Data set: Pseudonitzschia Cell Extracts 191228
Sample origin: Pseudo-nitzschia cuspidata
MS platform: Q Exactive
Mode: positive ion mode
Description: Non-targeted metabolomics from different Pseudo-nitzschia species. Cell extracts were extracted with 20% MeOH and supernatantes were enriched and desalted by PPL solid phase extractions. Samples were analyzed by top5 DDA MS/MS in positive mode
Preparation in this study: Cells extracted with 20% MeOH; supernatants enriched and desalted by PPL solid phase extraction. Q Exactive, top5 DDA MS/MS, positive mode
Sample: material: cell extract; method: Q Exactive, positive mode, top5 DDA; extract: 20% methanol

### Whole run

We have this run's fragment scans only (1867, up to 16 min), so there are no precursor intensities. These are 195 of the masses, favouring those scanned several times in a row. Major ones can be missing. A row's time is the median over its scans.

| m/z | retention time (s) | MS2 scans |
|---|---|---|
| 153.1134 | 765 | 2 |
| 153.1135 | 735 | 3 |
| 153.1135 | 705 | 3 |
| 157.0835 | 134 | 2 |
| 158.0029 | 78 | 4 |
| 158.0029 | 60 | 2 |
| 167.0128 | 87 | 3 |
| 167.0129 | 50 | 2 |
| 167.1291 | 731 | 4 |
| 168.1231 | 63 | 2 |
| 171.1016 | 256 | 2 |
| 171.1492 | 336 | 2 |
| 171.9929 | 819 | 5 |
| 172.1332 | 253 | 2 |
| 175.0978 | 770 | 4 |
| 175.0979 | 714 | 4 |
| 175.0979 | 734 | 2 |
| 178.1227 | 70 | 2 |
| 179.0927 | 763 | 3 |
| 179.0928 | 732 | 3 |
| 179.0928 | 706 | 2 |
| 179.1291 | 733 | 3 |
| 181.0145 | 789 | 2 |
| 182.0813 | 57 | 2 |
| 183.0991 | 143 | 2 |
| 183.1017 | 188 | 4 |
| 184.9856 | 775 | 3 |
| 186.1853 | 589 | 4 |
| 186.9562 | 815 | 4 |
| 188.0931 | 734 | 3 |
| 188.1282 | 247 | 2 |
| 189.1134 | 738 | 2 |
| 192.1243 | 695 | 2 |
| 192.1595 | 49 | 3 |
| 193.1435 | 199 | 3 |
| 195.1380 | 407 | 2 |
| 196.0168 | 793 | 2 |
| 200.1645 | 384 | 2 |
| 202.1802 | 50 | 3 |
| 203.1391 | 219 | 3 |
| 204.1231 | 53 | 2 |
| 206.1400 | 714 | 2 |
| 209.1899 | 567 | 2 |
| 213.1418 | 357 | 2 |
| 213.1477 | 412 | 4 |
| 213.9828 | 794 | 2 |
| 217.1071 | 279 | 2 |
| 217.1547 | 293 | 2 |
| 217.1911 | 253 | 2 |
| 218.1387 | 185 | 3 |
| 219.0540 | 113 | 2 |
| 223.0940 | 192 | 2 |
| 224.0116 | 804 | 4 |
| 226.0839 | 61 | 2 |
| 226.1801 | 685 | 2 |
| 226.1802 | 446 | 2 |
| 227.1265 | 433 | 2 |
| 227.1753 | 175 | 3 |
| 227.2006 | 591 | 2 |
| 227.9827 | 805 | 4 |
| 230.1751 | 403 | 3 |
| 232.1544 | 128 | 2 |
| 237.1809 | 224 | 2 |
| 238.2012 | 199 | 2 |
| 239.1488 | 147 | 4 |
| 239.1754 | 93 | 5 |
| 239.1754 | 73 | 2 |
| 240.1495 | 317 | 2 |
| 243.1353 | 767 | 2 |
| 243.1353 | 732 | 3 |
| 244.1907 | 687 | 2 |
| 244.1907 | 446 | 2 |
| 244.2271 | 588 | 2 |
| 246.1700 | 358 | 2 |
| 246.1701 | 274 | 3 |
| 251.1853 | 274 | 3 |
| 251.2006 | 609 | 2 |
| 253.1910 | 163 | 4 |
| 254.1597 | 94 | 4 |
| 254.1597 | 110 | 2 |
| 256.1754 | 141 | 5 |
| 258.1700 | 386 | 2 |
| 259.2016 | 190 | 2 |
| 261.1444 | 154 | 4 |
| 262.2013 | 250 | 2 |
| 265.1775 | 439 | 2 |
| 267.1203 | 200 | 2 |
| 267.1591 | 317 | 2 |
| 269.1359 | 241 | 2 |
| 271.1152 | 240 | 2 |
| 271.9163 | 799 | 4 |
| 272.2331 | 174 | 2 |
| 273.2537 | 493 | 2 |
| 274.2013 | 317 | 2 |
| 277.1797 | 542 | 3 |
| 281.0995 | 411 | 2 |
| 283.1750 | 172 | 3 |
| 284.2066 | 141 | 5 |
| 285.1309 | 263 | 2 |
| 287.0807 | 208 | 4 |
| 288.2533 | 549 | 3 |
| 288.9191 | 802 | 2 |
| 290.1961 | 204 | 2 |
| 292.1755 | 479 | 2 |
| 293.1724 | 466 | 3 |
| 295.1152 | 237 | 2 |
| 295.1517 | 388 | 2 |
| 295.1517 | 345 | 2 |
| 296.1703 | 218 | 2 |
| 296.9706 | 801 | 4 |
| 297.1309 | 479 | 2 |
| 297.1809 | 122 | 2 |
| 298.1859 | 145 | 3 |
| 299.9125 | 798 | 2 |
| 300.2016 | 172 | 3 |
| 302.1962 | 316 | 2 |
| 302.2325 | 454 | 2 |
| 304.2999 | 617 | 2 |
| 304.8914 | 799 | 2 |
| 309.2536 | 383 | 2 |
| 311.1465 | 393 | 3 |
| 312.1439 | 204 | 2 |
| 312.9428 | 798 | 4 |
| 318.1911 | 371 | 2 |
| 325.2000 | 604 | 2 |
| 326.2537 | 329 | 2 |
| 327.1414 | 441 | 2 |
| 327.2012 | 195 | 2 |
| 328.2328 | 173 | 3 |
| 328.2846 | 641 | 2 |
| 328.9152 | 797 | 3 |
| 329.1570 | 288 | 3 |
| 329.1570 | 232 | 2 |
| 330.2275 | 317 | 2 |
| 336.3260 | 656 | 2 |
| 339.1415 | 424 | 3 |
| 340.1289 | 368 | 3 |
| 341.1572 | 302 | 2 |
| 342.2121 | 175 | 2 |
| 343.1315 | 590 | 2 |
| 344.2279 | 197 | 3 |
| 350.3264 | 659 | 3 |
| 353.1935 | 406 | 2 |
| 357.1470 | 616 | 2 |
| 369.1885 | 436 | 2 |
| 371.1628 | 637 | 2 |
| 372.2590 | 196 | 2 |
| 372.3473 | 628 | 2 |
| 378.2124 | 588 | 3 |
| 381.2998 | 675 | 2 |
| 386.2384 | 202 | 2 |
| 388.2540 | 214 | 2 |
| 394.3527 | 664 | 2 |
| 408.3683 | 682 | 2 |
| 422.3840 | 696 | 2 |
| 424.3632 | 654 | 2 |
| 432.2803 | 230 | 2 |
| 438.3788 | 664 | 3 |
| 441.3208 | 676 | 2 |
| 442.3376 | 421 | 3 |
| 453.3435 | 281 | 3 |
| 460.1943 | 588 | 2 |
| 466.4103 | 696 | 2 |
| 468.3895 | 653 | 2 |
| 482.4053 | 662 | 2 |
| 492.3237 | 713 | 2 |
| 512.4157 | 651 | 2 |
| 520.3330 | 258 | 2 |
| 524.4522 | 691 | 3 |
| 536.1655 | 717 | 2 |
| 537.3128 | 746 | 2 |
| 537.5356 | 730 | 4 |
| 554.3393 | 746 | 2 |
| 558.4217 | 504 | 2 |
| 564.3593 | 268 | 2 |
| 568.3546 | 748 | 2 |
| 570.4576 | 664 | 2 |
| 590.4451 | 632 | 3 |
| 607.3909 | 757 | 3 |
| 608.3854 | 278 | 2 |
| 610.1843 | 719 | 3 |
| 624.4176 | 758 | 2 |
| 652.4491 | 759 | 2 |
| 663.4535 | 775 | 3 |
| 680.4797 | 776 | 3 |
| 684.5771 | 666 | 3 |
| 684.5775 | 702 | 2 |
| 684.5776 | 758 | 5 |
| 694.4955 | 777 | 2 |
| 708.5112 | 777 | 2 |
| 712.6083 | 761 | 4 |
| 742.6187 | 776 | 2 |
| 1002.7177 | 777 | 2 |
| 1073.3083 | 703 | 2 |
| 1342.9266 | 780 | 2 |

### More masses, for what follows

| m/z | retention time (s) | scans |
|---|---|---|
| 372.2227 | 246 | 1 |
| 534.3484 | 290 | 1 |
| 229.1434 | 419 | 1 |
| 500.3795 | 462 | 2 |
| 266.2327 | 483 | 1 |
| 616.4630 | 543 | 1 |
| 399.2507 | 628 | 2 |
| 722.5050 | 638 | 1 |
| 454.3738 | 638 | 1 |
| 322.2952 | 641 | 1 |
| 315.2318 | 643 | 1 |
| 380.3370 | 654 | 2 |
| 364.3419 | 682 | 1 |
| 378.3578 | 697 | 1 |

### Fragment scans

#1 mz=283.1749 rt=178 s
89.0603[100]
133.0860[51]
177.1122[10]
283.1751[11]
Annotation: Putatively Hexaethylene glycol (C12H26O7, [M+H]+): OCCOCCOCCOCCOCCOCCO Regioisomers cannot be ruled out by MS2.
Peak formulas, by exact mass:
89.0603: C4H9O2+ (piece *CCOCCO)
133.0860: C6H13O3+ (piece *CCOCCOCCO)
177.1122: C8H17O4+ (piece *CCOCCOCCOCCO)
283.1751: C12H27O7+ precursor

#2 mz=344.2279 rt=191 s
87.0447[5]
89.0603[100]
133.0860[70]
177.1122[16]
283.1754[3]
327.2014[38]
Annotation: Best structure, with high confidence: heptaethylene glycol, OCCOCCOCCOCCOCCOCCOCCO (C14H30O8, [M+NH4]+). (p = 0.96). Class: Organooxygen compounds.
Peak formulas, by exact mass:
87.0447: C4H7O2+
89.0603: C4H9O2+ (piece *CCOCCO)
133.0860: C6H13O3+ (piece *CCOCCOCCO)
177.1122: C8H17O4+ (piece *CCOCCOCCOCCO)
327.2014: C14H31O8+ loss of NH3
Chance of each structure for C14H30O8 [M+NH4]+:
0.96 heptaethylene glycol, OCCOCCOCCOCCOCCOCCOCCO
0.04 something else

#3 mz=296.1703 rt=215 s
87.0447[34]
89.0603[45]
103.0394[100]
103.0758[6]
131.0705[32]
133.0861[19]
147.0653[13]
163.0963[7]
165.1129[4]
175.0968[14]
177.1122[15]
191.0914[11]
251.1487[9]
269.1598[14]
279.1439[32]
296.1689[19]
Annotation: Tentatively 1,4,7,10,13,16-hexaoxacyclooctadecan-2-one, O=C1COCCOCCOCCOCCOCCO1 (C12H22O7, [M+NH4]+). (p = 0.66).
Peak formulas, by exact mass:
87.0447: C4H7O2+
89.0603: C4H9O2+
103.0394: C4H7O3+ loss of C8H19NO4
103.0758: C5H11O2+ loss of C7H15NO5
131.0705: C6H11O3+ loss of C6H15NO4
133.0861: C6H13O3+ loss of C6H13NO4
147.0653: C6H11O4+ loss of C6H15NO3
163.0963: C7H15O4+ loss of C5H11NO3
175.0968: C8H15O4+ loss of C4H11NO3
177.1122: C8H17O4+ loss of C4H9NO3
191.0914: C8H15O5+ loss of C4H11NO2
251.1487: C11H23O6+ loss of CH3NO
269.1598: C11H25O7+ loss of HCN
279.1439: C12H23O7+ loss of NH3
296.1689: C12H26NO7+ precursor
Chance of each structure for C12H22O7 [M+NH4]+:
0.66 1,4,7,10,13,16-hexaoxacyclooctadecan-2-one, O=C1COCCOCCOCCOCCOCCO1
0.34 something else

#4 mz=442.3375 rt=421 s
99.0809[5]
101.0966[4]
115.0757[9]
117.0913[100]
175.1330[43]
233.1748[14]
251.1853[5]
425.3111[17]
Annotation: Likely PPG (7), CC(O)COC(C)COC(C)COC(C)COC(C)COC(C)COC(C)CO (C21H44O8, [M+NH4]+). (p = 0.76).
Peak formulas, by exact mass:
99.0809: C6H11O+
115.0757: C6H11O2+
117.0913: C6H13O2+
175.1330: C9H19O3+
233.1748: C12H25O4+
251.1853: C12H27O5+ loss of C9H21NO3
425.3111: C21H45O8+ loss of NH3
Chance of each structure for C21H44O8 [M+NH4]+:
0.76 PPG (7), CC(O)COC(C)COC(C)COC(C)COC(C)COC(C)COC(C)CO
0.04 CC(O)COCC(C)OCC(C)OCC(C)OCC(C)OCC(C)OCC(C)O
0.20 something else

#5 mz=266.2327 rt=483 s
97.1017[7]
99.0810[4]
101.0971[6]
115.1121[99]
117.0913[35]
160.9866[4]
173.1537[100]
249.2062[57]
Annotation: Likely Tri(propylene glycol) butyl ether, CCCCOCC(C)OCC(C)OCC(C)O (C13H28O4, [M+NH4]+). (p = 0.71). Class: Organooxygen compounds.
Peak formulas, by exact mass:
97.1017: C7H13+
101.0971: C6H13O+
115.1121: C7H15O+ (piece *C(C)COCCCC)
117.0913: C6H13O2+ (piece *CC(C)OCC(C)O)
173.1537: C10H21O2+ (piece *C(C)COC(C)COCCCC)
249.2062: C13H29O4+ loss of NH3
Chance of each structure for C13H28O4 [M+NH4]+:
0.71 Tri(propylene glycol) butyl ether, CCCCOCC(C)OCC(C)OCC(C)O
0.08 3-[3-(3-butoxypropoxy)propoxy]propan-1-ol, CCCCOCCCOCCCOCCCO
0.21 something else

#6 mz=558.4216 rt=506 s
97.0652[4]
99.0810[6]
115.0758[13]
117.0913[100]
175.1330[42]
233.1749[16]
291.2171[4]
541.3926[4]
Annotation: Tentatively PPG (9), CC(O)COC(C)COC(C)COC(C)COC(C)COC(C)COC(C)COC(C)COC(C)CO (C27H56O10, [M+NH4]+). (p = 0.67). Class: Organooxygen compounds.
Peak formulas, by exact mass:
99.0810: C6H11O+
115.0758: C6H11O2+
117.0913: C6H13O2+
175.1330: C9H19O3+
233.1749: C12H25O4+
Chance of each structure for C27H56O10 [M+NH4]+:
0.67 PPG (9), CC(O)COC(C)COC(C)COC(C)COC(C)COC(C)COC(C)COC(C)COC(C)CO
0.33 something else

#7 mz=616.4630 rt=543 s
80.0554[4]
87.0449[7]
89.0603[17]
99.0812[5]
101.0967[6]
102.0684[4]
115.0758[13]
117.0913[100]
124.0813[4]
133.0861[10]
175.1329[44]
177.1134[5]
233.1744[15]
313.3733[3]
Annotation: PPG (10), CC(O)COC(C)COC(C)COC(C)COC(C)COC(C)COC(C)COC(C)COC(C)COC(C)CO or a close isomer (C30H62O11, [M+NH4]+). (p = 0.92). Class: Organooxygen compounds.
Peak formulas, by exact mass:
87.0449: C4H7O2+
89.0603: C4H9O2+
99.0812: C6H11O+
101.0967: C6H13O+
115.0758: C6H11O2+
117.0913: C6H13O2+
133.0861: C6H13O3+
175.1329: C9H19O3+
177.1134: C8H17O4+
233.1744: C12H25O4+
Chance of each structure for C30H62O11 [M+NH4]+:
0.46 PPG (10), CC(O)COC(C)COC(C)COC(C)COC(C)COC(C)COC(C)COC(C)COC(C)COC(C)CO
0.10 CC(O)COC(C)COC(C)COC(C)COC(C)COCC(C)OCC(C)OCC(C)OCC(C)OCC(C)O
0.44 something else

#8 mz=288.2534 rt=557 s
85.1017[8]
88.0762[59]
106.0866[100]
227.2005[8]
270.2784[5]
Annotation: Lauryl diethanolamide, CCCCCCCCCCCC(=O)N(CCO)CCO or a close isomer (C16H33NO3, [M+H]+). (p = 0.99). Class: Fatty Acyls.
Peak formulas, by exact mass:
85.1017: C6H13+
88.0762: C4H10NO+
106.0866: C4H12NO2+ loss of C12H22O
227.2005: C14H27O2+ loss of C2H7NO
Chance of each structure for C16H33NO3 [M+H]+:
0.16 Lauryl diethanolamide, CCCCCCCCCCCC(=O)N(CCO)CCO
0.84 something else

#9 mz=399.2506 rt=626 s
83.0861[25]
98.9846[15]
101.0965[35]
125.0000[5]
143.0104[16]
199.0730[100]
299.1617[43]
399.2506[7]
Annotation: [M+H]+, C18H39O7P, CCCCOCCOP(=O)(OCCOCCCC)OCCOCCCC, Tri(butoxyethyl)phosphate [level 2].
Peak formulas, by exact mass:
83.0861: C6H11+
98.9846: H4O4P+
101.0965: C6H13O+ (piece *CCOCCCC)
125.0000: C2H6O4P+
143.0104: C2H8O5P+
199.0730: C6H16O5P+
299.1617: C12H28O6P+ (piece *OP(=O)(OCCOCCCC)OCCOCCCC)
399.2506: C18H40O7P+ precursor

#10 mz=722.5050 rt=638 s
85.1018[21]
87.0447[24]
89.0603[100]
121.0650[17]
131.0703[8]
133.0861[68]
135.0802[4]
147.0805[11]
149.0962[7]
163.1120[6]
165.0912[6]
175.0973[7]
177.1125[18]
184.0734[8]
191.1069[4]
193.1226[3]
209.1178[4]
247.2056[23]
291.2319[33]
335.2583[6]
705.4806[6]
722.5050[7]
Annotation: [M+NH4]+ of C37H68O12; a weak lead is CCCCCCCCCc1ccc(OCCOCCOCCOCCOCCOCCOCCOCCOCCOCCOCCO)cc1 or something close to it. (p = 0.52). Class: Phenol ethers.
Peak formulas, by exact mass:
85.1018: C6H13+
87.0447: C4H7O2+
89.0603: C4H9O2+
121.0650: C8H9O+
131.0703: C6H11O3+
133.0861: C6H13O3+
135.0802: C9H11O+
147.0805: C10H11O+
149.0962: C10H13O+
163.1120: C11H15O+
165.0912: C10H13O2+
175.0973: C8H15O4+
177.1125: C8H17O4+
191.1069: C12H15O2+
247.2056: C17H27O+
291.2319: C19H31O2+
335.2583: C21H35O3+
705.4806: C37H69O12+ loss of NH3
722.5050: C37H72NO12+ precursor
Chance of each structure for C37H68O12 [M+NH4]+:
0.34 CCCCCCCCCc1ccc(OCCOCCOCCOCCOCCOCCOCCOCCOCCOCCOCCO)cc1
0.09 CCCCCCC(C)(C)c1ccc(OCCOCCOCCOCCOCCOCCOCCOCCOCCOCCOCCO)cc1
0.04 CCC(C)CCC(CC)c1ccc(OCCOCCOCCOCCOCCOCCOCCOCCOCCOCCOCCO)cc1
0.53 something else

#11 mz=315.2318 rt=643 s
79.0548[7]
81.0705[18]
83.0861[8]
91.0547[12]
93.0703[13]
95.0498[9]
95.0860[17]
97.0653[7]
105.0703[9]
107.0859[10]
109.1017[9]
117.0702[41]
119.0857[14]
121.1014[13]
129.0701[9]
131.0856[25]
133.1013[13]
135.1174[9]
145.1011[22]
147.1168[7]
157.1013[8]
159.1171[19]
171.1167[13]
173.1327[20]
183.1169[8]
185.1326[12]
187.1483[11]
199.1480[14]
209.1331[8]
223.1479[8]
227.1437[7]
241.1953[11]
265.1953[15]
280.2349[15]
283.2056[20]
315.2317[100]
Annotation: A weak lead: FA 20:5;O methyl ester, C21H32O3, [M+H-H2O]+. (p = 0.83).
Peak formulas, by exact mass:
79.0548: C6H7+
81.0705: C6H9+
83.0861: C6H11+
91.0547: C7H7+
93.0703: C7H9+
95.0498: C6H7O+
95.0860: C7H11+
97.0653: C6H9O+
105.0703: C8H9+
107.0859: C8H11+
109.1017: C8H13+
117.0702: C9H9+ loss of C12H22O2
119.0857: C9H11+ loss of C12H20O2
121.1014: C9H13+ loss of C12H18O2
129.0701: C10H9+ loss of C11H22O2
131.0856: C10H11+ loss of C11H20O2
133.1013: C10H13+ loss of C11H18O2
135.1174: C10H15+ loss of C11H16O2
145.1011: C11H13+ loss of C10H18O2
147.1168: C11H15+ loss of C10H16O2
157.1013: C12H13+ loss of C9H18O2
159.1171: C12H15+ loss of C9H16O2
171.1167: C13H15+ loss of C8H16O2
173.1327: C13H17+ loss of C8H14O2
183.1169: C14H15+ loss of C7H16O2
185.1326: C14H17+ loss of C7H14O2
187.1483: C14H19+ loss of C7H12O2
199.1480: C15H19+ loss of C6H12O2
227.1437: C16H19O+ loss of C5H12O
241.1953: C18H25+ loss of C3H6O2
265.1953: C20H25+
283.2056: C20H27O+ loss of CH4O
315.2317: C21H31O2+ precursor

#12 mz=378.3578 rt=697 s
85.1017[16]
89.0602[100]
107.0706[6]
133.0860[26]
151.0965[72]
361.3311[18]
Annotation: [M+NH4]+ of C21H44O4; a weak lead is 2-[2-(2-pentadecoxyethoxy)ethoxy]ethanol, CCCCCCCCCCCCCCCOCCOCCOCCO or something close to it. (p = 0.66).
Peak formulas, by exact mass:
85.1017: C6H13+
107.0706: C4H11O3+
151.0965: C6H15O4+

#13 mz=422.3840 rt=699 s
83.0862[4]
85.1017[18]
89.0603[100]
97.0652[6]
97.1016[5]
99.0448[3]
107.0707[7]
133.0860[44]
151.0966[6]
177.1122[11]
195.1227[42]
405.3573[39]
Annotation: [M+NH4]+ of C23H48O5; a weak lead is 2-[2-[2-(2-pentadecoxyethoxy)ethoxy]ethoxy]ethanol, CCCCCCCCCCCCCCCOCCOCCOCCOCCO or something close to it. (p = 0.51).
Peak formulas, by exact mass:
85.1017: C6H13+
97.0652: C6H9O+
97.1016: C7H13+
107.0707: C4H11O3+
151.0966: C6H15O4+
195.1227: C8H19O5+

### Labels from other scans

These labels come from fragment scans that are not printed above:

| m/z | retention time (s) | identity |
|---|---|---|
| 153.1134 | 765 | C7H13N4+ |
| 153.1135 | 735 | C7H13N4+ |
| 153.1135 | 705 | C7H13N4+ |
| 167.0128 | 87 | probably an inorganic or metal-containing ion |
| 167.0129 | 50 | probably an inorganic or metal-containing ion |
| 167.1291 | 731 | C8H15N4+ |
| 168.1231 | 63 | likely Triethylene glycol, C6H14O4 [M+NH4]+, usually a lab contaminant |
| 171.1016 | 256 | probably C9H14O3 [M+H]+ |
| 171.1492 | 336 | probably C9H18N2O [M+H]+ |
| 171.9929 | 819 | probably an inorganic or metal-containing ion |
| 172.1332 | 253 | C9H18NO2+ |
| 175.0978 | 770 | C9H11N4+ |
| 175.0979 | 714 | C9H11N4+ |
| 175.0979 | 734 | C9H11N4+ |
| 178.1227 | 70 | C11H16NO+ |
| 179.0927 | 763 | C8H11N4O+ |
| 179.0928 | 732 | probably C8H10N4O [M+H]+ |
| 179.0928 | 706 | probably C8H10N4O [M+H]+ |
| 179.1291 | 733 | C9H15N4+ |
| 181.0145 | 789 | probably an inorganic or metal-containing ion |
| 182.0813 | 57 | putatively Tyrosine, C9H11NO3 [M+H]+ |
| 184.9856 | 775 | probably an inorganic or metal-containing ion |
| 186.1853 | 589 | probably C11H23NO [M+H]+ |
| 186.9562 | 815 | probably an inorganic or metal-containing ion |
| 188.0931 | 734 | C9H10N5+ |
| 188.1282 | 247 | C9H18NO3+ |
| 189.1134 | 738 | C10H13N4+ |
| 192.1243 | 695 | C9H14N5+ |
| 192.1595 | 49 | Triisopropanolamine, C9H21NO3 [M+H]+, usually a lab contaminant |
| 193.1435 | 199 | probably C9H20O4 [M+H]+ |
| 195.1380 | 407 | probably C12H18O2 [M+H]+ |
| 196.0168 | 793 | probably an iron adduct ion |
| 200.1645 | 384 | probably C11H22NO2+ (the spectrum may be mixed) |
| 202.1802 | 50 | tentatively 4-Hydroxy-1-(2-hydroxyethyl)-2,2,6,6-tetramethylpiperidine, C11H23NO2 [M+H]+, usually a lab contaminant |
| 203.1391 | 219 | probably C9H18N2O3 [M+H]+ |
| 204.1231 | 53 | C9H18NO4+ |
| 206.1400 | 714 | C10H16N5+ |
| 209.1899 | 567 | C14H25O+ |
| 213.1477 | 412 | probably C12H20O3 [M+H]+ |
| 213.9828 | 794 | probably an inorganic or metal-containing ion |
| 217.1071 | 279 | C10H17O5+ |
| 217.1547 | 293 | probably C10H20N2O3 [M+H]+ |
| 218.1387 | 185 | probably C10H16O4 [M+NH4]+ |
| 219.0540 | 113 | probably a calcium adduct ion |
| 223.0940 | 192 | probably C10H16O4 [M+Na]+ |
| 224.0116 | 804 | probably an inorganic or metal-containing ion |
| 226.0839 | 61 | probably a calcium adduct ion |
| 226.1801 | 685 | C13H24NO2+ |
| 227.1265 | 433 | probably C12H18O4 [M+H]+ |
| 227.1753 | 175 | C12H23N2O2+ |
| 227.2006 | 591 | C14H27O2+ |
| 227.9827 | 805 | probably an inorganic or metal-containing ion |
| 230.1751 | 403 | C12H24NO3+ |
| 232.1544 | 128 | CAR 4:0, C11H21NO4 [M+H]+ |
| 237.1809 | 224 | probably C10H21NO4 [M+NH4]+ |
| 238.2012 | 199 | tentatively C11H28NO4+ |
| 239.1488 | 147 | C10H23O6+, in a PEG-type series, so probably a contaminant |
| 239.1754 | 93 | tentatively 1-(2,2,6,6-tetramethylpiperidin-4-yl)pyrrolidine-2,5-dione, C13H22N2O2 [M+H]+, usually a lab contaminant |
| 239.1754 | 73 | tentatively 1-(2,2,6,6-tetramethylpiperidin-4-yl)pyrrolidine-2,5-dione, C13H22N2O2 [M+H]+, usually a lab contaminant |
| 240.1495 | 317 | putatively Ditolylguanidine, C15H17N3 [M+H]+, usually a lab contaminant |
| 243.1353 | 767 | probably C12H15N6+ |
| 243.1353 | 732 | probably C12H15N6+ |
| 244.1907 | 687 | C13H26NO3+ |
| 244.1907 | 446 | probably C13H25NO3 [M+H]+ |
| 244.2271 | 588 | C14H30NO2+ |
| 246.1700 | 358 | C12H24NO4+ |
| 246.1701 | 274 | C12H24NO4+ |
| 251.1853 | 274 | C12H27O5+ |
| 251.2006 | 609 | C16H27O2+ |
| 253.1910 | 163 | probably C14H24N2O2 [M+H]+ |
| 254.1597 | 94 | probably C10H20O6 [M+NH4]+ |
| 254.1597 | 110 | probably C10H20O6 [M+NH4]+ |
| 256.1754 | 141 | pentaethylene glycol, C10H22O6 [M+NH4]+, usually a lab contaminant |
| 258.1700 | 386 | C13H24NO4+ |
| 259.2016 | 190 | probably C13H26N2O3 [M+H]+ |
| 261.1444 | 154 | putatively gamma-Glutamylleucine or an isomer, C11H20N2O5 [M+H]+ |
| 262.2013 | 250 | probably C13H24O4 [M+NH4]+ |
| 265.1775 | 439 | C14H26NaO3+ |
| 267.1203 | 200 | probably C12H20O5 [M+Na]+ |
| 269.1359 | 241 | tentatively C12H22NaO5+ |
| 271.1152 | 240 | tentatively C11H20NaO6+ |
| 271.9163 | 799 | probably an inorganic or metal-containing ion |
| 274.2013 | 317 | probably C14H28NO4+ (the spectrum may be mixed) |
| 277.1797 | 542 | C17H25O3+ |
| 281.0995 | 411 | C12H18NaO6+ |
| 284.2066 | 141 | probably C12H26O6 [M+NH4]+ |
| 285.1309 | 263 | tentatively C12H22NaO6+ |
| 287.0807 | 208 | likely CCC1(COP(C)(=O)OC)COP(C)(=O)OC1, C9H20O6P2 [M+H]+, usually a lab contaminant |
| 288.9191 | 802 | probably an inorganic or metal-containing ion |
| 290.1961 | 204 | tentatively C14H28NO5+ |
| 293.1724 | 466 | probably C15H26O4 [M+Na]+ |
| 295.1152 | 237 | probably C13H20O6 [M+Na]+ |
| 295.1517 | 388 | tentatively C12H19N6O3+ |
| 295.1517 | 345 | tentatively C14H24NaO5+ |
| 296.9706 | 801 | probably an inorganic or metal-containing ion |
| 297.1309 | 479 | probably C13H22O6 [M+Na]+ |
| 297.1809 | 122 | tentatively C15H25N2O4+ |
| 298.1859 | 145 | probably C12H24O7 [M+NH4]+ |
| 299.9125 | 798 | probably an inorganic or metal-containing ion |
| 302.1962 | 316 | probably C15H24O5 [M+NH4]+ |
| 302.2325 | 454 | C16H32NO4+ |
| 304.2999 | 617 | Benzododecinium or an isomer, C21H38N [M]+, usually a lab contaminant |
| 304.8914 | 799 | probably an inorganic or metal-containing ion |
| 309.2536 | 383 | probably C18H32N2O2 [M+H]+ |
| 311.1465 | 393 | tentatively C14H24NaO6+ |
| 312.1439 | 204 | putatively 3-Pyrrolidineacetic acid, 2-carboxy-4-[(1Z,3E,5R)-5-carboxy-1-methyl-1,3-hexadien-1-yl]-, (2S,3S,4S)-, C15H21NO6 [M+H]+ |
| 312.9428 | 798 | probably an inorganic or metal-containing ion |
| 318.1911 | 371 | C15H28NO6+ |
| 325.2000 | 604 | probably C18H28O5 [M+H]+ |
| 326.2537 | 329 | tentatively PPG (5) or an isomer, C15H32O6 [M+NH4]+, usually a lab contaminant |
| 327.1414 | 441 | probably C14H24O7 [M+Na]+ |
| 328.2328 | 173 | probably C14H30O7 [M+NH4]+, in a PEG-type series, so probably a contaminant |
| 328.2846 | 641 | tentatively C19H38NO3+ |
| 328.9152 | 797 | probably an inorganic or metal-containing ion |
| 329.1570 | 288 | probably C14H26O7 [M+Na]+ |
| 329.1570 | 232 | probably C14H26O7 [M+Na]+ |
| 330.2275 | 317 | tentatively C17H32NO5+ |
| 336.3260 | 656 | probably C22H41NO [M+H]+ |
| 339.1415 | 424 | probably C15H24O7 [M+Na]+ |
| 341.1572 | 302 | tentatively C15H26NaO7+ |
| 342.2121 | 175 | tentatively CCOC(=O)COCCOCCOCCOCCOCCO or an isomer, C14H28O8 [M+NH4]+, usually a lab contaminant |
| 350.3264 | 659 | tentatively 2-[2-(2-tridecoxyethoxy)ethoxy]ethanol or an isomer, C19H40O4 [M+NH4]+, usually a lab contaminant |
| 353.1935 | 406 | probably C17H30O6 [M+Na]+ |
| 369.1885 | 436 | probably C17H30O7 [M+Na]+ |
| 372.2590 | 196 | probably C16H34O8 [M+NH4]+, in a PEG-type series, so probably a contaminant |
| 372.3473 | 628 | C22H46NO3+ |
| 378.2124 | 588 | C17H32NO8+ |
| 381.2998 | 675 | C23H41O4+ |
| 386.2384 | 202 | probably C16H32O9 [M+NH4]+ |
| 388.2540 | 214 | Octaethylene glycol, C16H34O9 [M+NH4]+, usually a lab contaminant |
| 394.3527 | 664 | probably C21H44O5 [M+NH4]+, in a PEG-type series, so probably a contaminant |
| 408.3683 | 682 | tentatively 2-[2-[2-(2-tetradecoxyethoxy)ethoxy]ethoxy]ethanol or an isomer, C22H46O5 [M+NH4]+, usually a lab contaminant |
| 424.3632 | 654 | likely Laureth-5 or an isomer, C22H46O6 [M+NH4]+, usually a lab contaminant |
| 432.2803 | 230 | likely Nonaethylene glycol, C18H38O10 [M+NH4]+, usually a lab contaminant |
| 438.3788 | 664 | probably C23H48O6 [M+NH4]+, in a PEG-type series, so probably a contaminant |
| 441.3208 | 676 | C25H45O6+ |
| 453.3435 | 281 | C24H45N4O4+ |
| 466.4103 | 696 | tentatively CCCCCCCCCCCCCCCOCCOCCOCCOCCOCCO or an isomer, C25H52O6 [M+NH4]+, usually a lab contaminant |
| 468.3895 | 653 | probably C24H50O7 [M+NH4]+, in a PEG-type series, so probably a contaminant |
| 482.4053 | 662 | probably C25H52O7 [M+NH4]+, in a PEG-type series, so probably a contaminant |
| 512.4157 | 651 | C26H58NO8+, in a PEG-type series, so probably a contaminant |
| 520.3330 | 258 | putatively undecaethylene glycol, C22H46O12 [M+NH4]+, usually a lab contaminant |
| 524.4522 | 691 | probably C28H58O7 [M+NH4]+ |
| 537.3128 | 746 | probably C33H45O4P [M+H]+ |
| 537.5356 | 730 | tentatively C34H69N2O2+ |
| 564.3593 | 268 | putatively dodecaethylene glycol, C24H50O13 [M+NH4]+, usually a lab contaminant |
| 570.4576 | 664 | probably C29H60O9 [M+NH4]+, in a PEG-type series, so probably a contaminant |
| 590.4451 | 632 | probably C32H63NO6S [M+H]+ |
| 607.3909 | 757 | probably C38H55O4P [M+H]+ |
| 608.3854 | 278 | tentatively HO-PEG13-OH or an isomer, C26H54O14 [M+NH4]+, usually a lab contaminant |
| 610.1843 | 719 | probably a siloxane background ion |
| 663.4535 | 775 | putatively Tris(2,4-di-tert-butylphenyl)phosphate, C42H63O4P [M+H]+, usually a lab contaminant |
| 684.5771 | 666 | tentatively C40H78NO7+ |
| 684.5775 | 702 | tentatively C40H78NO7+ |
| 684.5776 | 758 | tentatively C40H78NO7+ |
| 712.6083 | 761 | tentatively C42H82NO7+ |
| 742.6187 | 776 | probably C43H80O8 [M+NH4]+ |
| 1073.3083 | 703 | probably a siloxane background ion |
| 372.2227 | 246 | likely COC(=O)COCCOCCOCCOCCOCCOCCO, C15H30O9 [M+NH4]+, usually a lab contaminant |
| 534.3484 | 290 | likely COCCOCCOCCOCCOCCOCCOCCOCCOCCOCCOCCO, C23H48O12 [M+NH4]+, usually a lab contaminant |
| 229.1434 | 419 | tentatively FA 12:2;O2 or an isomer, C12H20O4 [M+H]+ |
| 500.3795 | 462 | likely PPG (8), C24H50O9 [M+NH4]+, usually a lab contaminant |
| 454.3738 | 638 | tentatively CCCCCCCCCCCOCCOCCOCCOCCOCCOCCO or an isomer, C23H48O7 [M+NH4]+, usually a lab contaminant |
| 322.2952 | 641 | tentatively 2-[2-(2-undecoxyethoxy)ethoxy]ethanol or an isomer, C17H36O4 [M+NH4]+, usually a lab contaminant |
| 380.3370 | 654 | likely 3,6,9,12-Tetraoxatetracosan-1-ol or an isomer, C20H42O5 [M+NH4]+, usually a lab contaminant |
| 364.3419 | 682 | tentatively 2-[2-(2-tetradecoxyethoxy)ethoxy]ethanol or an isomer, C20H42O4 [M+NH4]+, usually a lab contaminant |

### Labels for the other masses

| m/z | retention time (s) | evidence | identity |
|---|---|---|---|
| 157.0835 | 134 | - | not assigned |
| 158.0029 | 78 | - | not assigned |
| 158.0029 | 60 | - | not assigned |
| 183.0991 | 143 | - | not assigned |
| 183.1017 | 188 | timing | probably [M+H-H2O]+ of the molecule that gives 218.1387 (C10H16O4) |
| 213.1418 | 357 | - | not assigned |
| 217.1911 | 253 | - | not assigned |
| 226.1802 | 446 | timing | probably [M+H-H2O]+ of the molecule that gives 244.1907 (C13H25NO3) |
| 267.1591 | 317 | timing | probably [M+H-H2O]+ of the molecule that gives 302.1962 (C15H24O5) |
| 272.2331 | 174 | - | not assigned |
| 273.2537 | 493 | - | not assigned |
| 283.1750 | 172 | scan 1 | putatively Hexaethylene glycol, C12H26O7 [M+H]+, usually a lab contaminant |
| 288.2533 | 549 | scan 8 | Lauryl diethanolamide or an isomer, C16H33NO3 [M+H]+, usually a lab contaminant |
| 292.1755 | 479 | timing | probably [M+NH4]+ of the molecule that gives 297.1309 (C13H22O6) |
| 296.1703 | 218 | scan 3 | tentatively 1,4,7,10,13,16-hexaoxacyclooctadecan-2-one, C12H22O7 [M+NH4]+, usually a lab contaminant |
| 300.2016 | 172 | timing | probably [M+NH4]+ of the molecule that gives 283.1750 (putatively Hexaethylene glycol), usually a lab contaminant |
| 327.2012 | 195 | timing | probably [M+H]+ of the molecule that gives 344.2279 (heptaethylene glycol), usually a lab contaminant |
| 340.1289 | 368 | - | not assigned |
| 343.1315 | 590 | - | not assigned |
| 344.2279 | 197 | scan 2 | heptaethylene glycol, C14H30O8 [M+NH4]+, usually a lab contaminant |
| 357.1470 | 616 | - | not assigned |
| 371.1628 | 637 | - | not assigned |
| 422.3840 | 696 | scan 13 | tentatively 2-[2-[2-(2-pentadecoxyethoxy)ethoxy]ethoxy]ethanol or an isomer, C23H48O5 [M+NH4]+, usually a lab contaminant |
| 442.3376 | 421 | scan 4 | likely PPG (7), C21H44O8 [M+NH4]+, usually a lab contaminant |
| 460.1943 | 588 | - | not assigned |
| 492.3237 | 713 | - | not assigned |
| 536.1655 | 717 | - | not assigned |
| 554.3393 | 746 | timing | probably [M+NH4]+ of the molecule that gives 537.3128 (C33H45O4P) |
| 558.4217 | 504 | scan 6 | tentatively PPG (9), C27H56O10 [M+NH4]+, usually a lab contaminant |
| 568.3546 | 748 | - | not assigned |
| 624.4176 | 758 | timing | probably [M+NH4]+ of the molecule that gives 607.3909 (C38H55O4P) |
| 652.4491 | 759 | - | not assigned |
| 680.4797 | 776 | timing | probably [M+NH4]+ of the molecule that gives 663.4535 (putatively Tris(2,4-di-tert-butylphenyl)phosphate), usually a lab contaminant |
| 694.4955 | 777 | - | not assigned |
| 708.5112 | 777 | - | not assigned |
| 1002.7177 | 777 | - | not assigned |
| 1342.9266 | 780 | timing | probably [2M+NH4]+ of the molecule that gives 663.4535 (putatively Tris(2,4-di-tert-butylphenyl)phosphate), usually a lab contaminant |
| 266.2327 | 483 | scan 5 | likely Tri(propylene glycol) butyl ether, C13H28O4 [M+NH4]+, usually a lab contaminant |
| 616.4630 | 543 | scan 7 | PPG (10) or an isomer, C30H62O11 [M+NH4]+, usually a lab contaminant |
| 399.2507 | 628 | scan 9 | putatively Tri(butoxyethyl)phosphate, C18H39O7P [M+H]+, usually a lab contaminant |
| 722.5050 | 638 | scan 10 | tentatively CCCCCCCCCc1ccc(OCCOCCOCCOCCOCCOCCOCCOCCOCCOCCOCCO)cc1 or an isomer, C37H68O12 [M+NH4]+, usually a lab contaminant |
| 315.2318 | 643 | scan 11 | tentatively FA 20:5;O methyl ester, C21H32O3 [M+H-H2O]+ |
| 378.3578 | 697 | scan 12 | tentatively 2-[2-(2-pentadecoxyethoxy)ethoxy]ethanol or an isomer, C21H44O4 [M+NH4]+, usually a lab contaminant |

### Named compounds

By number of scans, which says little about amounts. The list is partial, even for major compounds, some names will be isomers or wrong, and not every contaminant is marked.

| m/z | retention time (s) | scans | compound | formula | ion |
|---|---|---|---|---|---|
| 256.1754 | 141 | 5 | pentaethylene glycol, usually a lab contaminant | C10H22O6 | [M+NH4]+ |
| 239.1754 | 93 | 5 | tentatively 1-(2,2,6,6-tetramethylpiperidin-4-yl)pyrrolidine-2,5-dione, usually a lab contaminant | C13H22N2O2 | [M+H]+ |
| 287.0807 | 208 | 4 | likely CCC1(COP(C)(=O)OC)COP(C)(=O)OC1, usually a lab contaminant | C9H20O6P2 | [M+H]+ |
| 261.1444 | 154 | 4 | putatively gamma-Glutamylleucine or an isomer | C11H20N2O5 | [M+H]+ |
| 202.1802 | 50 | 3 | tentatively 4-Hydroxy-1-(2-hydroxyethyl)-2,2,6,6-tetramethylpiperidine, usually a lab contaminant | C11H23NO2 | [M+H]+ |
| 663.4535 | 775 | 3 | putatively Tris(2,4-di-tert-butylphenyl)phosphate, usually a lab contaminant | C42H63O4P | [M+H]+ |
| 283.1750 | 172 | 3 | putatively Hexaethylene glycol, usually a lab contaminant | C12H26O7 | [M+H]+ |
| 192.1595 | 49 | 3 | Triisopropanolamine, usually a lab contaminant | C9H21NO3 | [M+H]+ |
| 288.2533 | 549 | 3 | Lauryl diethanolamide or an isomer, usually a lab contaminant | C16H33NO3 | [M+H]+ |
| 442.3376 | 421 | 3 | likely PPG (7), usually a lab contaminant | C21H44O8 | [M+NH4]+ |
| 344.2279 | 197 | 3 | heptaethylene glycol, usually a lab contaminant | C14H30O8 | [M+NH4]+ |
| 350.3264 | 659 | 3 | tentatively 2-[2-(2-tridecoxyethoxy)ethoxy]ethanol or an isomer, usually a lab contaminant | C19H40O4 | [M+NH4]+ |
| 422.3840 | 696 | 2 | tentatively 2-[2-[2-(2-pentadecoxyethoxy)ethoxy]ethoxy]ethanol or an isomer, usually a lab contaminant | C23H48O5 | [M+NH4]+ |
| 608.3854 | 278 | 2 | tentatively HO-PEG13-OH or an isomer, usually a lab contaminant | C26H54O14 | [M+NH4]+ |
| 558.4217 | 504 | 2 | tentatively PPG (9), usually a lab contaminant | C27H56O10 | [M+NH4]+ |
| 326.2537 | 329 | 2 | tentatively PPG (5) or an isomer, usually a lab contaminant | C15H32O6 | [M+NH4]+ |
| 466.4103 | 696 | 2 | tentatively CCCCCCCCCCCCCCCOCCOCCOCCOCCOCCO or an isomer, usually a lab contaminant | C25H52O6 | [M+NH4]+ |
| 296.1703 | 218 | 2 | tentatively 1,4,7,10,13,16-hexaoxacyclooctadecan-2-one, usually a lab contaminant | C12H22O7 | [M+NH4]+ |
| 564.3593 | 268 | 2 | putatively dodecaethylene glycol, usually a lab contaminant | C24H50O13 | [M+NH4]+ |
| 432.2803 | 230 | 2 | likely Nonaethylene glycol, usually a lab contaminant | C18H38O10 | [M+NH4]+ |
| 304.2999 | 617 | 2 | Benzododecinium or an isomer, usually a lab contaminant | C21H38N | [M]+ |
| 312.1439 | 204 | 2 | putatively 3-Pyrrolidineacetic acid, 2-carboxy-4-[(1Z,3E,5R)-5-carboxy-1-methyl-1,3-hexadien-1-yl]-, (2S,3S,4S)- | C15H21NO6 | [M+H]+ |
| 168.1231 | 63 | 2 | likely Triethylene glycol, usually a lab contaminant | C6H14O4 | [M+NH4]+ |
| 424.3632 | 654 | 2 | likely Laureth-5 or an isomer, usually a lab contaminant | C22H46O6 | [M+NH4]+ |
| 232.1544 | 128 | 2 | CAR 4:0 | C11H21NO4 | [M+H]+ |
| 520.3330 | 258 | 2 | putatively undecaethylene glycol, usually a lab contaminant | C22H46O12 | [M+NH4]+ |
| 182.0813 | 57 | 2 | putatively Tyrosine | C9H11NO3 | [M+H]+ |
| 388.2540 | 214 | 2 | Octaethylene glycol, usually a lab contaminant | C16H34O9 | [M+NH4]+ |
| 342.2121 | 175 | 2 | tentatively CCOC(=O)COCCOCCOCCOCCOCCO or an isomer, usually a lab contaminant | C14H28O8 | [M+NH4]+ |
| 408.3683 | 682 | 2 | tentatively 2-[2-[2-(2-tetradecoxyethoxy)ethoxy]ethoxy]ethanol or an isomer, usually a lab contaminant | C22H46O5 | [M+NH4]+ |
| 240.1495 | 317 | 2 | putatively Ditolylguanidine, usually a lab contaminant | C15H17N3 | [M+H]+ |
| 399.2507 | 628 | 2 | putatively Tri(butoxyethyl)phosphate, usually a lab contaminant | C18H39O7P | [M+H]+ |
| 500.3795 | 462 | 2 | likely PPG (8), usually a lab contaminant | C24H50O9 | [M+NH4]+ |
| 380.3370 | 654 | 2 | likely 3,6,9,12-Tetraoxatetracosan-1-ol or an isomer, usually a lab contaminant | C20H42O5 | [M+NH4]+ |
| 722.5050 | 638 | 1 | tentatively CCCCCCCCCc1ccc(OCCOCCOCCOCCOCCOCCOCCOCCOCCOCCOCCO)cc1 or an isomer, usually a lab contaminant | C37H68O12 | [M+NH4]+ |
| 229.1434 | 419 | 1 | tentatively FA 12:2;O2 or an isomer | C12H20O4 | [M+H]+ |
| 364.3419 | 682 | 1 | tentatively 2-[2-(2-tetradecoxyethoxy)ethoxy]ethanol or an isomer, usually a lab contaminant | C20H42O4 | [M+NH4]+ |
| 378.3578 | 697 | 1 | tentatively 2-[2-(2-pentadecoxyethoxy)ethoxy]ethanol or an isomer, usually a lab contaminant | C21H44O4 | [M+NH4]+ |
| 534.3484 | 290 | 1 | likely COCCOCCOCCOCCOCCOCCOCCOCCOCCOCCOCCO, usually a lab contaminant | C23H48O12 | [M+NH4]+ |
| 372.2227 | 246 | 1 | likely COC(=O)COCCOCCOCCOCCOCCOCCO, usually a lab contaminant | C15H30O9 | [M+NH4]+ |
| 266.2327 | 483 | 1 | likely Tri(propylene glycol) butyl ether, usually a lab contaminant | C13H28O4 | [M+NH4]+ |
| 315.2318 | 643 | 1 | tentatively FA 20:5;O methyl ester | C21H32O3 | [M+H-H2O]+ |
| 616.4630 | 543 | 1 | PPG (10) or an isomer, usually a lab contaminant | C30H62O11 | [M+NH4]+ |
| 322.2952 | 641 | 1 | tentatively 2-[2-(2-undecoxyethoxy)ethoxy]ethanol or an isomer, usually a lab contaminant | C17H36O4 | [M+NH4]+ |
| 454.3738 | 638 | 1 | tentatively CCCCCCCCCCCOCCOCCOCCOCCOCCOCCO or an isomer, usually a lab contaminant | C23H48O7 | [M+NH4]+ |